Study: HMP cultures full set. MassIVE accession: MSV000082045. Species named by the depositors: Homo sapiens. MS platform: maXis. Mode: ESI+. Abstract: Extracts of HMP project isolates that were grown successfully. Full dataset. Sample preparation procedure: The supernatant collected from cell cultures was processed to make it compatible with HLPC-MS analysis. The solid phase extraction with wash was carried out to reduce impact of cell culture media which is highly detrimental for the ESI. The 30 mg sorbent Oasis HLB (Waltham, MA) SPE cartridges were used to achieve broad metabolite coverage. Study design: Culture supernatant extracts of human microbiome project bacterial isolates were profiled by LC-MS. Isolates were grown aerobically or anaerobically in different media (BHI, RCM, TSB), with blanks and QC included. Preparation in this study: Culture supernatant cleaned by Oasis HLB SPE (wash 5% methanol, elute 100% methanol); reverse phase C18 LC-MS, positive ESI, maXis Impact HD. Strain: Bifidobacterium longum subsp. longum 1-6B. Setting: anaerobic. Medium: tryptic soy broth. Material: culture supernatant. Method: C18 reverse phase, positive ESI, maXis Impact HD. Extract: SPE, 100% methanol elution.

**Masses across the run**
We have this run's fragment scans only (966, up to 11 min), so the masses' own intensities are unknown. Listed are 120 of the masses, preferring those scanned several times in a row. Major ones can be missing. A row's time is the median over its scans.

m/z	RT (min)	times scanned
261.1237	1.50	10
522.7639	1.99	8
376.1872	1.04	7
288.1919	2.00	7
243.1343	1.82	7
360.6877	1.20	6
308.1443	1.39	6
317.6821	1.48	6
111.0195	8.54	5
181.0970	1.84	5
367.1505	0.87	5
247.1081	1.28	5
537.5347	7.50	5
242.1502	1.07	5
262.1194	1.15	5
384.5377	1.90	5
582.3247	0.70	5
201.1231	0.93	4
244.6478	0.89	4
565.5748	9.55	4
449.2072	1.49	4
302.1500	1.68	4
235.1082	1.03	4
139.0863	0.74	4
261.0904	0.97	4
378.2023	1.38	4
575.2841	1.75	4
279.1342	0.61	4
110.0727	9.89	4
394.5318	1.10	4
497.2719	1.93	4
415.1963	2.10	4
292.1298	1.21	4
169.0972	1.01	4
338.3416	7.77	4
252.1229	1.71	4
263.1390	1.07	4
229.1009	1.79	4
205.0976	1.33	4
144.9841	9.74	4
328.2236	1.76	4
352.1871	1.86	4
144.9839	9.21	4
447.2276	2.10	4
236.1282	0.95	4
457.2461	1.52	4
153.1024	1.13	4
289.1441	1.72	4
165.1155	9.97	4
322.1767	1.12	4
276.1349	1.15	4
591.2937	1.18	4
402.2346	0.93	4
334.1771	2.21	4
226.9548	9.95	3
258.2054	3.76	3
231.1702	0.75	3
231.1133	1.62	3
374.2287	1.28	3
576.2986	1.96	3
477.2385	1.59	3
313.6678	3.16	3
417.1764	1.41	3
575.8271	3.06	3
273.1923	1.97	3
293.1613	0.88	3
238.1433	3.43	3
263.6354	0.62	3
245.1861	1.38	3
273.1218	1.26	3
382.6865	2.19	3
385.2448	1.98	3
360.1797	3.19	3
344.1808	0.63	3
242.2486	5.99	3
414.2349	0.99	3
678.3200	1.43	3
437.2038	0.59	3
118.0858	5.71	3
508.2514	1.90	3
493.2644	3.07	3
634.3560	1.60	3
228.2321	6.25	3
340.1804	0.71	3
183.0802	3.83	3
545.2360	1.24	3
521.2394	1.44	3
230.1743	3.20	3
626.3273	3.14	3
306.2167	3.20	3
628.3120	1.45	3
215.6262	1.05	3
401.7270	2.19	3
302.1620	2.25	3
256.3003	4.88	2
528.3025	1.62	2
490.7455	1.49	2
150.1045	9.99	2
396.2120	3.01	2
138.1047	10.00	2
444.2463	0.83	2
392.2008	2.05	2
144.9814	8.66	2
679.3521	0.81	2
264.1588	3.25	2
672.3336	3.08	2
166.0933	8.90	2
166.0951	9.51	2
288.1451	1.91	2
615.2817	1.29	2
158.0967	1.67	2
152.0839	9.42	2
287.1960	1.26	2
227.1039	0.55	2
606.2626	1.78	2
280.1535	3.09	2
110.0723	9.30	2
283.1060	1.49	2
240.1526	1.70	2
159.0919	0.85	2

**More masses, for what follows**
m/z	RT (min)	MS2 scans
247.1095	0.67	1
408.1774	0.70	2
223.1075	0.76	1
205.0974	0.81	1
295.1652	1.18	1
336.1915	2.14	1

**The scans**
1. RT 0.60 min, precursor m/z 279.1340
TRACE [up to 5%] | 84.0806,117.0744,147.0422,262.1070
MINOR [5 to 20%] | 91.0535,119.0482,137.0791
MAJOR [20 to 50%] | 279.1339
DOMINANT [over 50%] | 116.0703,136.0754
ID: Neutral formula C14H18N2O4 ([M+H]+); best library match tyrosyl-proline, SMILES NC(Cc1ccc(O)cc1)C(=O)N1CCCC1C(=O)O. Compound class: Organic acids and derivatives > Carboxylic acids and derivatives.
Peak assignments:
  279.1339 precursor
  262.1070 C14H16NO4+ (NH3 lost)
  136.0754 C8H10NO+ tyrosine immonium
  119.0482 C8H7O+ (C6H12N2O3 lost)
  116.0703 C5H10NO2+ from *N1CCCC1C(=O)O
  91.0535 C7H7+ benzyl/tropylium
  84.0806 C5H10N+ (C9H9NO4 lost)

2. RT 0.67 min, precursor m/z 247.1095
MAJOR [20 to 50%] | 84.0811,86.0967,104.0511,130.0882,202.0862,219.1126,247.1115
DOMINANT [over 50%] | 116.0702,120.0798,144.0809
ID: [M+H]+ of C10H18N2O3S; a weak lead is Methionylproline, CSCCC(N)C(=O)N1CCCC1C(=O)O or something close to it. (p = 0.65). Likely class: Carboxylic acids and derivatives. A better scan would help confirm this.
Peak assignments:
  247.1115 precursor
  144.0809 C10H10N+
  120.0798 C8H10N+
  116.0702 C5H10NO2+ (C5H9NOS lost)
  86.0967 C5H12N+ (C5H7NO3S lost)
  84.0811 C5H10N+ (C5H9NO3S lost)

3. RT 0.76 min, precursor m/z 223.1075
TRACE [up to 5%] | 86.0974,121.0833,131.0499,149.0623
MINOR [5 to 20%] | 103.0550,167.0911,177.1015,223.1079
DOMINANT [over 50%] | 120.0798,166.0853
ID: C11H14N2O3, seen as [M+H]+. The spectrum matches Glycyl-L-phenylalanine, NCC(=O)NC(Cc1ccccc1)C(=O)O (MSI level 2). Class: Organic acids and derivatives > Carboxylic acids and derivatives.
Peak assignments:
  223.1079 precursor
  177.1015 C10H13N2O+ (CH2O2 lost)
  166.0853 C9H12NO2+ from *NC(Cc1ccccc1)C(=O)O
  131.0499 C9H7O+ (C2H8N2O2 lost)
  120.0798 C8H10N+ phenylalanine immonium
  103.0550 C8H7+ (C3H8N2O3 lost)

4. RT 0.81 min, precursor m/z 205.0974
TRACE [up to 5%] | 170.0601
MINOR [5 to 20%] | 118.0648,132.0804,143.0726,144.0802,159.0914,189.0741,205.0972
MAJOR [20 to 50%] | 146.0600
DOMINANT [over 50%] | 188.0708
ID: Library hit: Tryptophan; C11H12N2O2; [M+H]+; NC(Cc1c[nH]c2ccccc12)C(=O)O. Ambiguous: O=C(O)CNCc1c[nH]c2ccccc12 fits too.
Peak assignments:
  205.0972 precursor
  188.0708 C11H10NO2+ (NH3 lost)
  170.0601 C11H8NO+ (H2O + NH3 lost)
  159.0914 C10H11N2+ (CH2O2 lost)
  146.0600 C9H8NO+ (C2H5NO lost)
  144.0802 C10H10N+ (CH3NO2 lost)
  132.0804 C9H10N+ (C2H3NO2 lost)
  118.0648 C8H8N+ (C3H5NO2 lost)

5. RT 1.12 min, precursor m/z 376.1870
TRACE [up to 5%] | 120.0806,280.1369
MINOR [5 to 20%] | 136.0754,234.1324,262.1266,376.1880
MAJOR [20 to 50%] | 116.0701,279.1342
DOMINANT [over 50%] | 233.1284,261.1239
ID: [M+H]+ of C19H25N3O5; probably Pro-Tyr-Pro, O=C(NC(Cc1ccc(O)cc1)C(=O)N1CCCC1C(=O)O)C1CCCN1 or a near isomer. (p = 0.74).
Peak assignments:
  376.1880 precursor
  279.1342 C14H19N2O4+ (C5H7NO lost)
  261.1239 C14H17N2O3+ (C5H9NO2 lost)
  233.1284 C13H17N2O2+ (C6H9NO3 lost)
  136.0754 C8H10NO+
  116.0701 C5H10NO2+

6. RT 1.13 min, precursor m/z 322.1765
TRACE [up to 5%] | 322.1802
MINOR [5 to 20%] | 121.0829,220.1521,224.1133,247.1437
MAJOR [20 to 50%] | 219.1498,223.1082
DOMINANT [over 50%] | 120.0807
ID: [M+H]+ of C16H23N3O4; probably Val-Phe-Gly, CC(C)C(N)C(=O)NC(Cc1ccccc1)C(=O)NCC(=O)O or a near isomer. (p = 0.79). Likely class: Polypeptides.
Peak assignments:
  247.1437 C14H19N2O2+ (C2H5NO2 lost)
  223.1082 C11H15N2O3+ (C5H9NO lost)
  219.1498 C13H19N2O+ (C3H5NO3 lost)
  120.0807 C8H10N+

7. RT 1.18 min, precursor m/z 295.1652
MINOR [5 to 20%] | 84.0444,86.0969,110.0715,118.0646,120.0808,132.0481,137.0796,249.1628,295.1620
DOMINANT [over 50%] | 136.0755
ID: Level 3: C15H22N2O4 | [M+H]+ | H-Tyr-Leu-OH or isomer | CC(C)CC(NC(=O)C(N)Cc1ccc(O)cc1)C(=O)O Ambiguous: H-Tyr-Ile-OH (CCC(C)C(NC(=O)C(N)Cc1ccc(O)cc1)C(=O)O) fits too. Compound class: Organic acids and derivatives > Carboxylic acids and derivatives.
Peak assignments:
  295.1620 precursor
  136.0755 C8H10NO+ (C7H13NO3 lost)
  120.0808 C8H10N+ (C7H13NO4 lost)
  86.0969 C5H12N+
  84.0444 C4H6NO+

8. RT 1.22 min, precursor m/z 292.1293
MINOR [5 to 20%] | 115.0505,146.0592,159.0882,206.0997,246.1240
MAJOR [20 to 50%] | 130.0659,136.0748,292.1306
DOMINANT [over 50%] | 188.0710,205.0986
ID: [M+H]+ of C14H17N3O4; probably NC(CO)C(=O)NC(Cc1c[nH]c2ccccc12)C(=O)O or a near isomer. (p = 0.73). Likely class: Carboxylic acids and derivatives.
Peak assignments:
  292.1306 precursor
  246.1240 C13H16N3O2+ (CH2O2 lost)
  188.0710 C11H10NO2+ (C3H8N2O2 lost)
  146.0592 C9H8NO+ (C5H10N2O3 lost)
  136.0748 C8H10NO+ (C6H8N2O3 lost)
  130.0659 C9H8N+ (C5H10N2O4 lost)
  115.0505 C4H7N2O2+ (C10H11NO2 lost)

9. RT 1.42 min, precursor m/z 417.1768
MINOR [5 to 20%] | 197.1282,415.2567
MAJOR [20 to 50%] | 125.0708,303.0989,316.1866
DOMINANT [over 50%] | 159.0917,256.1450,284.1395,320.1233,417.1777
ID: [M+H]+ of C20H24N4O6; probably O=C(O)CC(NC(=O)C(Cc1c[nH]c2ccccc12)NC(=O)C1CCCN1)C(=O)O or a near isomer. (p = 0.78).
Peak assignments:
  417.1777 precursor
  320.1233 C15H18N3O5+ (C5H7NO lost)
  316.1866 C17H24N4O2+•
  284.1395 C16H18N3O2+ (C4H7NO4 lost)
  197.1282 C10H17N2O2+
  159.0917 C10H11N2+
  125.0708 C6H9N2O+

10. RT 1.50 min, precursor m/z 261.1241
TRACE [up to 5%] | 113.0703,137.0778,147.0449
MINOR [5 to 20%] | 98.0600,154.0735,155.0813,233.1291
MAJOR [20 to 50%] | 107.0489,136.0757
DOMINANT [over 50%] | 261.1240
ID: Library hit: cyclo(tyrosyl-prolyl); C14H16N2O3; [M+H]+; O=C1C(Cc2ccc(O)cc2)N=C(O)C2CCCN12. (Carboxylic acids and derivatives).
Peak assignments:
  261.1240 precursor
  233.1291 C13H17N2O2+ (CO lost)
  155.0813 C7H11N2O2+ from *C1N=C(O)C2CCCN2C1=O
  154.0735 C7H10N2O2+•
  147.0449 C9H7O2+ (C5H10N2O lost)
  136.0757 C8H10NO+ tyrosine immonium
  113.0703 C5H9N2O+ (C9H8O2 lost)
  107.0489 C7H7O+ hydroxybenzyl
  98.0600 C5H8NO+ (C9H9NO2 lost)

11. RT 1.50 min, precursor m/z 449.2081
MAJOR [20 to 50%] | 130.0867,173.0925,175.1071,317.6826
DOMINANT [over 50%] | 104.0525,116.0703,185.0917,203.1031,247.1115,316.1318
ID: [M+H]+ of C18H32N4O7S; probably CSCCC(NC(=O)C(NC(=O)C(N)C(C)O)C(C)O)C(=O)N1CCCC1C(=O)O or a near isomer. (p = 0.76). Likely class: Carboxylic acids and derivatives.
Peak assignments:
  316.1318 C13H22N3O4S+ (C5H11NO3 lost)
  247.1115 C10H19N2O3S+
  203.1031 C8H15N2O4+
  185.0917 C8H13N2O3+
  175.1071 C7H15N2O3+
  173.0925 C7H13N2O3+
  130.0867 C6H12NO2+
  116.0703 C5H10NO2+
  104.0525 C4H10NS+

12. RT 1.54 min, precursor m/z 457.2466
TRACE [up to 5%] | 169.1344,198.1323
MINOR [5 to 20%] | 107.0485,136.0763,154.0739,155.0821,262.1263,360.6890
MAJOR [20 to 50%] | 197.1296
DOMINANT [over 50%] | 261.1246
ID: [M+H]+ of C24H32N4O5; a weak lead is Mabetailiamide, CC(C)C1NC(=O)C2CCCN2C(=O)C(Cc2ccc(O)cc2)NC(=O)C2CCCN2C1=O or something close to it. (p = 0.60). Likely class: Carboxylic acids and derivatives.
Peak assignments:
  155.0821 C7H11N2O2+
  136.0763 C8H10NO+
  107.0485 C7H7O+

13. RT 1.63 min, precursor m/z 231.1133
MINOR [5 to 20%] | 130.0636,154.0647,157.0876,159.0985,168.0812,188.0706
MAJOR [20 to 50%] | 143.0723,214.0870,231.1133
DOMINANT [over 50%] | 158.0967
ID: C13H14N2O2, seen as [M+H]+. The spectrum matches Tetrahydroharman-3-carboxylic acid, CC1NC(C(=O)O)Cc2c1[nH]c1ccccc21 (MSI level 2).
Peak assignments:
  231.1133 precursor
  214.0870 C13H12NO2+ (NH3 lost)
  188.0706 C11H10NO2+ (C2H5N lost)
  168.0812 C12H10N+ (CH5NO2 lost)
  158.0967 C11H12N+ (C2H3NO2 lost)
  154.0647 C11H8N+ (C2H7NO2 lost)
  143.0723 C10H9N+•
  130.0636 C9H8N+ indolylmethyl (quinolinium)

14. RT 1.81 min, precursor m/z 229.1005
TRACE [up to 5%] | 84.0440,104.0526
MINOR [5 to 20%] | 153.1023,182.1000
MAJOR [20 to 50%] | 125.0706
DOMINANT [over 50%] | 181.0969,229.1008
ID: [M+H]+ of C10H16N2O2S; a weak lead is cyclo(methionylpropyl), CSCCC1NC(=O)C2CCCN2C1=O or something close to it. (p = 0.60).
Peak assignments:
  229.1008 precursor
  181.0969 C9H13N2O2+ (CH4S lost)
  153.1023 C8H13N2O+ (C2H4OS lost)
  125.0706 C6H9N2O+ (C4H8OS lost)

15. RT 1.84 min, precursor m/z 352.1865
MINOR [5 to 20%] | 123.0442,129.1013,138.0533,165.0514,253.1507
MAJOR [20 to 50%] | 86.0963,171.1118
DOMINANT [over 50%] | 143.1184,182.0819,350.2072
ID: [M+H]+ of C17H25N3O5; a weak lead is Gly-Leu-Tyr, CC(C)CC(NC(=O)CN)C(=O)NC(Cc1ccc(O)cc1)C(=O)O or something close to it. (p = 0.51).
Peak assignments:
  182.0819 C9H12NO3+ (C8H14N2O2 lost)
  171.1118 C8H15N2O2+ (C9H11NO3 lost)
  165.0514 C4H9N2O5+ (C13H17N lost)
  143.1184 C7H15N2O+
  129.1013 C6H13N2O+
  123.0442 C7H7O2+
  86.0963 C5H12N+
Candidates for C17H25N3O5 [M+H]+, with the chance of each:
  Gly-Leu-Tyr, CC(C)CC(NC(=O)CN)C(=O)NC(Cc1ccc(O)cc1)C(=O)O, p=29%
  Gly-Ile-Tyr, CCC(C)C(NC(=O)CN)C(=O)NC(Cc1ccc(O)cc1)C(=O)O, p=16%
  other, p=55%

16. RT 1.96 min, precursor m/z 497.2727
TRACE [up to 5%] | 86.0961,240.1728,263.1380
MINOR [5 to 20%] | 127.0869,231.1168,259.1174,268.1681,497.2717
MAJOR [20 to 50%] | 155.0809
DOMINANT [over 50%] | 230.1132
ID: [M+H]+ of C22H36N6O7; a weak lead is CCC(C)C(NC(=O)C1CCCN1C(=O)CN)C(=O)N1CCCC1C(=O)NC(CC(N)=O)C(=O)O or something close to it. (p = 0.52). Likely class: Polypeptides.
Peak assignments:
  497.2717 precursor
  268.1681 C18H22NO+
  240.1728 C17H22N+
  230.1132 C9H16N3O4+
  155.0809 C7H11N2O2+
  127.0869 C6H11N2O+

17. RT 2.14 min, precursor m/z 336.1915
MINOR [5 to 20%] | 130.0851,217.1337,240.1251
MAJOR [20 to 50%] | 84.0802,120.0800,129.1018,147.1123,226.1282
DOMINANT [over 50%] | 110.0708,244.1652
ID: [M+H]+ of C17H25N3O4; a weak lead is Leu-Phe-Gly, CC(C)CC(N)C(=O)NC(Cc1ccccc1)C(=O)NCC(=O)O or something close to it. A better scan would help confirm this. (p = 0.52).
Peak assignments:
  244.1652 C11H22N3O3+ (C6H4O lost)
  240.1251 C15H16N2O+•
  217.1337 C13H17N2O+ (C4H9NO3 lost)
  147.1123 C6H15N2O2+ (C11H11NO2 lost)
  130.0851 C6H12NO2+
  129.1018 C6H13N2O+
  120.0800 C8H10N+
  110.0708 C5H8N3+
  84.0802 C5H10N+
Candidates for C17H25N3O4 [M+H]+, with the chance of each:
  Leu-Phe-Gly, CC(C)CC(N)C(=O)NC(Cc1ccccc1)C(=O)NCC(=O)O, p=31%
  Ile-Phe-Gly, CCC(C)C(N)C(=O)NC(Cc1ccccc1)C(=O)NCC(=O)O, p=5%
  other, p=64%

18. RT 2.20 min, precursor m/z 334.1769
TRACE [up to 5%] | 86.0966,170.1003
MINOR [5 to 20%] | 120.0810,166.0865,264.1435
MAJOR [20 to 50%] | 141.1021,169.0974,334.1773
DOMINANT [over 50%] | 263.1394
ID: [M+H]+ of C17H23N3O4; probably Ala-Pro-Phe, CC(N)C(=O)N1CCCC1C(=O)NC(Cc1ccccc1)C(=O)O or a near isomer. (p = 0.75). Likely class: Polypeptides.
Peak assignments:
  334.1773 precursor
  263.1394 C14H19N2O3+ (C3H5NO lost)
  169.0974 C8H13N2O2+ (C9H11NO2 lost)
  166.0865 C9H12NO2+ (C8H12N2O2 lost)
  141.1021 C7H13N2O+ (C10H11NO3 lost)
  120.0810 C8H10N+

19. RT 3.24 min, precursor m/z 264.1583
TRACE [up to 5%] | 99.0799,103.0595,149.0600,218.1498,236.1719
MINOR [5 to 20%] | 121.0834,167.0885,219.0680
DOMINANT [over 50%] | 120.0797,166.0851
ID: Neutral formula C15H21NO3 ([M+H]+); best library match Phe-C6:0, SMILES CCCCCC(=O)NC(Cc1ccccc1)C(=O)O.
Peak assignments:
  166.0851 C9H12NO2+ from *NC(Cc1ccccc1)C(=O)O
  149.0600 C9H9O2+ from *C(Cc1ccccc1)C(=O)O
  120.0797 C8H10N+ phenylalanine immonium
  99.0799 C6H11O+ from *C(=O)CCCCC

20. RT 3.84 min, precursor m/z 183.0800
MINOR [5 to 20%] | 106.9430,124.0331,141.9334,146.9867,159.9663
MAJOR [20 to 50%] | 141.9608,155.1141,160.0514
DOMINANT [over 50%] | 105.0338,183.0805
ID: [M+H]+ of C13H10O; a weak lead is Benzophenone, O=C(c1ccccc1)c1ccccc1 or something close to it.

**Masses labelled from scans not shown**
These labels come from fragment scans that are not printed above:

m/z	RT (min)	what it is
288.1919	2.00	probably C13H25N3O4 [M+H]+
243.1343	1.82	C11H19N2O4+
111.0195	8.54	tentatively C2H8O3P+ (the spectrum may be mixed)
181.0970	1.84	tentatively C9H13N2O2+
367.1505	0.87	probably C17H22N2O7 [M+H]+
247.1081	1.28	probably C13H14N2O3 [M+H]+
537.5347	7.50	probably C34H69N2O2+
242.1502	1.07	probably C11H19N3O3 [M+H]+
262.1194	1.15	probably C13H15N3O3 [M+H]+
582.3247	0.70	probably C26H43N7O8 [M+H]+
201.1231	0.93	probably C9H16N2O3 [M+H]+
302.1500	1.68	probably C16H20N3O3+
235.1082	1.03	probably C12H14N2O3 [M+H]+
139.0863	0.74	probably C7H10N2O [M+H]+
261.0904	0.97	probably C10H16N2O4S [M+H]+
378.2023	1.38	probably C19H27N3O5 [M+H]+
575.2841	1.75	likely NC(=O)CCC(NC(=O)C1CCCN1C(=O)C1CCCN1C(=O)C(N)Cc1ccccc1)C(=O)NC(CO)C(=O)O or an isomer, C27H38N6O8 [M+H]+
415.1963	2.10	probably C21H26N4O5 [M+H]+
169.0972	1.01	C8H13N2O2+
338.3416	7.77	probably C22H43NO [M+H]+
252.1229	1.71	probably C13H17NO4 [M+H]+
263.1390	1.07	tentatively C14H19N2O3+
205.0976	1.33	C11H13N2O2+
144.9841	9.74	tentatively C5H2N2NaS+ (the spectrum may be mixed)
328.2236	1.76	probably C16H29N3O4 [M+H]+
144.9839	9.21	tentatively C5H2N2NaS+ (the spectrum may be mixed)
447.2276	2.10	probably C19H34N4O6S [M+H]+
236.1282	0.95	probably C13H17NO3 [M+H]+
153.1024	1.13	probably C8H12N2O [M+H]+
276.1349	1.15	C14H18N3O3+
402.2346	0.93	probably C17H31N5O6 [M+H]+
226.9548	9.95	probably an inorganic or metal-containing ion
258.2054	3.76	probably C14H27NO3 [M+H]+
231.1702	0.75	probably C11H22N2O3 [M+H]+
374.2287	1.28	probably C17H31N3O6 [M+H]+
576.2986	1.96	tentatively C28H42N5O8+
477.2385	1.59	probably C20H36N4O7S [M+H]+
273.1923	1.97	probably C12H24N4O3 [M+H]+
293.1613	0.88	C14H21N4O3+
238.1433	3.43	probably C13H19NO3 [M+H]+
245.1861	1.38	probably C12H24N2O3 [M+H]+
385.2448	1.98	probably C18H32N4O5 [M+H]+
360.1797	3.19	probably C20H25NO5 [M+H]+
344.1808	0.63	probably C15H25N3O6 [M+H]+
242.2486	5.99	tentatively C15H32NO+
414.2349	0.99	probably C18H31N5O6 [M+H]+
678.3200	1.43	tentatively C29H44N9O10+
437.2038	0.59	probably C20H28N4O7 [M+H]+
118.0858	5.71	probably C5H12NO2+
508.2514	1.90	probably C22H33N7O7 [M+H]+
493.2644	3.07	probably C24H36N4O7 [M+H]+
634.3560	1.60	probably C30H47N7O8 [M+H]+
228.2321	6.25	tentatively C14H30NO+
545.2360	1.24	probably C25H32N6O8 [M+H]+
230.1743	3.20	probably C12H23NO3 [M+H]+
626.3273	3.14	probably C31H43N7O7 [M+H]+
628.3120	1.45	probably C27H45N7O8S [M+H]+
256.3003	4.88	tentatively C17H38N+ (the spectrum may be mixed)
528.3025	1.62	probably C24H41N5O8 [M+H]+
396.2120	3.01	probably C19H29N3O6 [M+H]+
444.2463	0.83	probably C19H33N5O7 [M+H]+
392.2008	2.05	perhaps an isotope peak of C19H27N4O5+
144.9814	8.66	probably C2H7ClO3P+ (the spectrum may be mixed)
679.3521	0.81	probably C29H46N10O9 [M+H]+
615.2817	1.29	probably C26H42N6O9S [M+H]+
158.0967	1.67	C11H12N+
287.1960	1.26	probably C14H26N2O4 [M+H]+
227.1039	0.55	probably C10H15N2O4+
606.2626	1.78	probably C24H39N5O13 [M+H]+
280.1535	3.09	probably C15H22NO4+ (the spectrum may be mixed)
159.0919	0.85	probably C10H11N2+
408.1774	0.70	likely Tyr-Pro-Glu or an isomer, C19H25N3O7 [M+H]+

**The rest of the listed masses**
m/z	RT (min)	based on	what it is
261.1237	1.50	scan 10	putatively cyclo(tyrosyl-prolyl), C14H16N2O3 [M+H]+
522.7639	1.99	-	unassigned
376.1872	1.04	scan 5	likely Pro-Tyr-Pro or an isomer, C19H25N3O5 [M+H]+
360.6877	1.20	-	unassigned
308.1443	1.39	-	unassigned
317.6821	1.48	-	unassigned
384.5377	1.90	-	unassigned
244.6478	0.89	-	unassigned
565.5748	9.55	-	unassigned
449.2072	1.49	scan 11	likely CSCCC(NC(=O)C(NC(=O)C(N)C(C)O)C(C)O)C(=O)N1CCCC1C(=O)O or an isomer, C18H32N4O7S [M+H]+
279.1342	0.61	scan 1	putatively tyrosyl-proline, C14H18N2O4 [M+H]+
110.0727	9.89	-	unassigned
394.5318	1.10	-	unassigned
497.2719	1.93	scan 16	tentatively CCC(C)C(NC(=O)C1CCCN1C(=O)CN)C(=O)N1CCCC1C(=O)NC(CC(N)=O)C(=O)O or an isomer, C22H36N6O7 [M+H]+
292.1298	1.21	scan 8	likely NC(CO)C(=O)NC(Cc1c[nH]c2ccccc12)C(=O)O or an isomer, C14H17N3O4 [M+H]+
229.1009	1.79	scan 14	tentatively cyclo(methionylpropyl) or an isomer, C10H16N2O2S [M+H]+
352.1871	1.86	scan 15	tentatively Gly-Leu-Tyr or an isomer, C17H25N3O5 [M+H]+
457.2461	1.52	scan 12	tentatively Mabetailiamide or an isomer, C24H32N4O5 [M+H]+
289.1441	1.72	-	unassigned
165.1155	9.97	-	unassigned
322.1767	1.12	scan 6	likely Val-Phe-Gly or an isomer, C16H23N3O4 [M+H]+
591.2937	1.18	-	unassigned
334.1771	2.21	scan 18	likely Ala-Pro-Phe or an isomer, C17H23N3O4 [M+H]+
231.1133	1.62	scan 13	putatively Tetrahydroharman-3-carboxylic acid, C13H14N2O2 [M+H]+
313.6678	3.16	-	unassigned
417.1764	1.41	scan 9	likely O=C(O)CC(NC(=O)C(Cc1c[nH]c2ccccc12)NC(=O)C1CCCN1)C(=O)O or an isomer, C20H24N4O6 [M+H]+
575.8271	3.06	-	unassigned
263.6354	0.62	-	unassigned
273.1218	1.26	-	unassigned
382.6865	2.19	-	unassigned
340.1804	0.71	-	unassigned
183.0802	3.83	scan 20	tentatively Benzophenone or an isomer, C13H10O [M+H]+, usually a lab contaminant
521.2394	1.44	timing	probably [2M+H]+ of the molecule that gives 261.1237 (putatively cyclo(tyrosyl-prolyl))
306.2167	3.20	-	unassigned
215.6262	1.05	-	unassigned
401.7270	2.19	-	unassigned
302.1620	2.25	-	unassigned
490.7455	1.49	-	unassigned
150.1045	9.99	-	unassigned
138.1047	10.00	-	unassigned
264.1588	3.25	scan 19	putatively Phe-C6:0, C15H21NO3 [M+H]+
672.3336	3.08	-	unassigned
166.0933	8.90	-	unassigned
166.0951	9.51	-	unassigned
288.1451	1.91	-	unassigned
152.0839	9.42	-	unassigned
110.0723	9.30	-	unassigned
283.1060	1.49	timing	probably [M+Na]+ of the molecule that gives 261.1237 (putatively cyclo(tyrosyl-prolyl))
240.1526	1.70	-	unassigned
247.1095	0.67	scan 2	tentatively Methionylproline or an isomer, C10H18N2O3S [M+H]+
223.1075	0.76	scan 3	putatively Glycyl-L-phenylalanine, C11H14N2O3 [M+H]+
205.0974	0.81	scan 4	putatively Tryptophan or an isomer, C11H12N2O2 [M+H]+
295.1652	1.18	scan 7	tentatively H-Tyr-Leu-OH or an isomer, C15H22N2O4 [M+H]+
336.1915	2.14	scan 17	tentatively Leu-Phe-Gly or an isomer, C17H25N3O4 [M+H]+

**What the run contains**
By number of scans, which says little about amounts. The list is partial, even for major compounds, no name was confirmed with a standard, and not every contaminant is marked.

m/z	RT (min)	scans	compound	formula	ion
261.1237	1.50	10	putatively cyclo(tyrosyl-prolyl)	C14H16N2O3	[M+H]+
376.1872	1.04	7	likely Pro-Tyr-Pro or an isomer	C19H25N3O5	[M+H]+
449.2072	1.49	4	likely CSCCC(NC(=O)C(NC(=O)C(N)C(C)O)C(C)O)C(=O)N1CCCC1C(=O)O or an isomer	C18H32N4O7S	[M+H]+
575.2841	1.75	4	likely NC(=O)CCC(NC(=O)C1CCCN1C(=O)C1CCCN1C(=O)C(N)Cc1ccccc1)C(=O)NC(CO)C(=O)O or an isomer	C27H38N6O8	[M+H]+
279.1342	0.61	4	putatively tyrosyl-proline	C14H18N2O4	[M+H]+
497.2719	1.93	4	tentatively CCC(C)C(NC(=O)C1CCCN1C(=O)CN)C(=O)N1CCCC1C(=O)NC(CC(N)=O)C(=O)O or an isomer	C22H36N6O7	[M+H]+
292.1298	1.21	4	likely NC(CO)C(=O)NC(Cc1c[nH]c2ccccc12)C(=O)O or an isomer	C14H17N3O4	[M+H]+
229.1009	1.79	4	tentatively cyclo(methionylpropyl) or an isomer	C10H16N2O2S	[M+H]+
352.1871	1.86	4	tentatively Gly-Leu-Tyr or an isomer	C17H25N3O5	[M+H]+
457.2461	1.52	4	tentatively Mabetailiamide or an isomer	C24H32N4O5	[M+H]+
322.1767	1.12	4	likely Val-Phe-Gly or an isomer	C16H23N3O4	[M+H]+
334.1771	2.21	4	likely Ala-Pro-Phe or an isomer	C17H23N3O4	[M+H]+
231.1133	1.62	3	putatively Tetrahydroharman-3-carboxylic acid	C13H14N2O2	[M+H]+
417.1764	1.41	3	likely O=C(O)CC(NC(=O)C(Cc1c[nH]c2ccccc12)NC(=O)C1CCCN1)C(=O)O or an isomer	C20H24N4O6	[M+H]+
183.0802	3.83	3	tentatively Benzophenone or an isomer, usually a lab contaminant	C13H10O	[M+H]+
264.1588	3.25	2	putatively Phe-C6:0	C15H21NO3	[M+H]+
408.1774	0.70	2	likely Tyr-Pro-Glu or an isomer	C19H25N3O7	[M+H]+
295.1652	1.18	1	tentatively H-Tyr-Leu-OH or an isomer	C15H22N2O4	[M+H]+
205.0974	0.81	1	putatively Tryptophan or an isomer	C11H12N2O2	[M+H]+
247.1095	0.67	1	tentatively Methionylproline or an isomer	C10H18N2O3S	[M+H]+
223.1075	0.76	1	putatively Glycyl-L-phenylalanine	C11H14N2O3	[M+H]+
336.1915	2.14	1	tentatively Leu-Phe-Gly or an isomer	C17H25N3O4	[M+H]+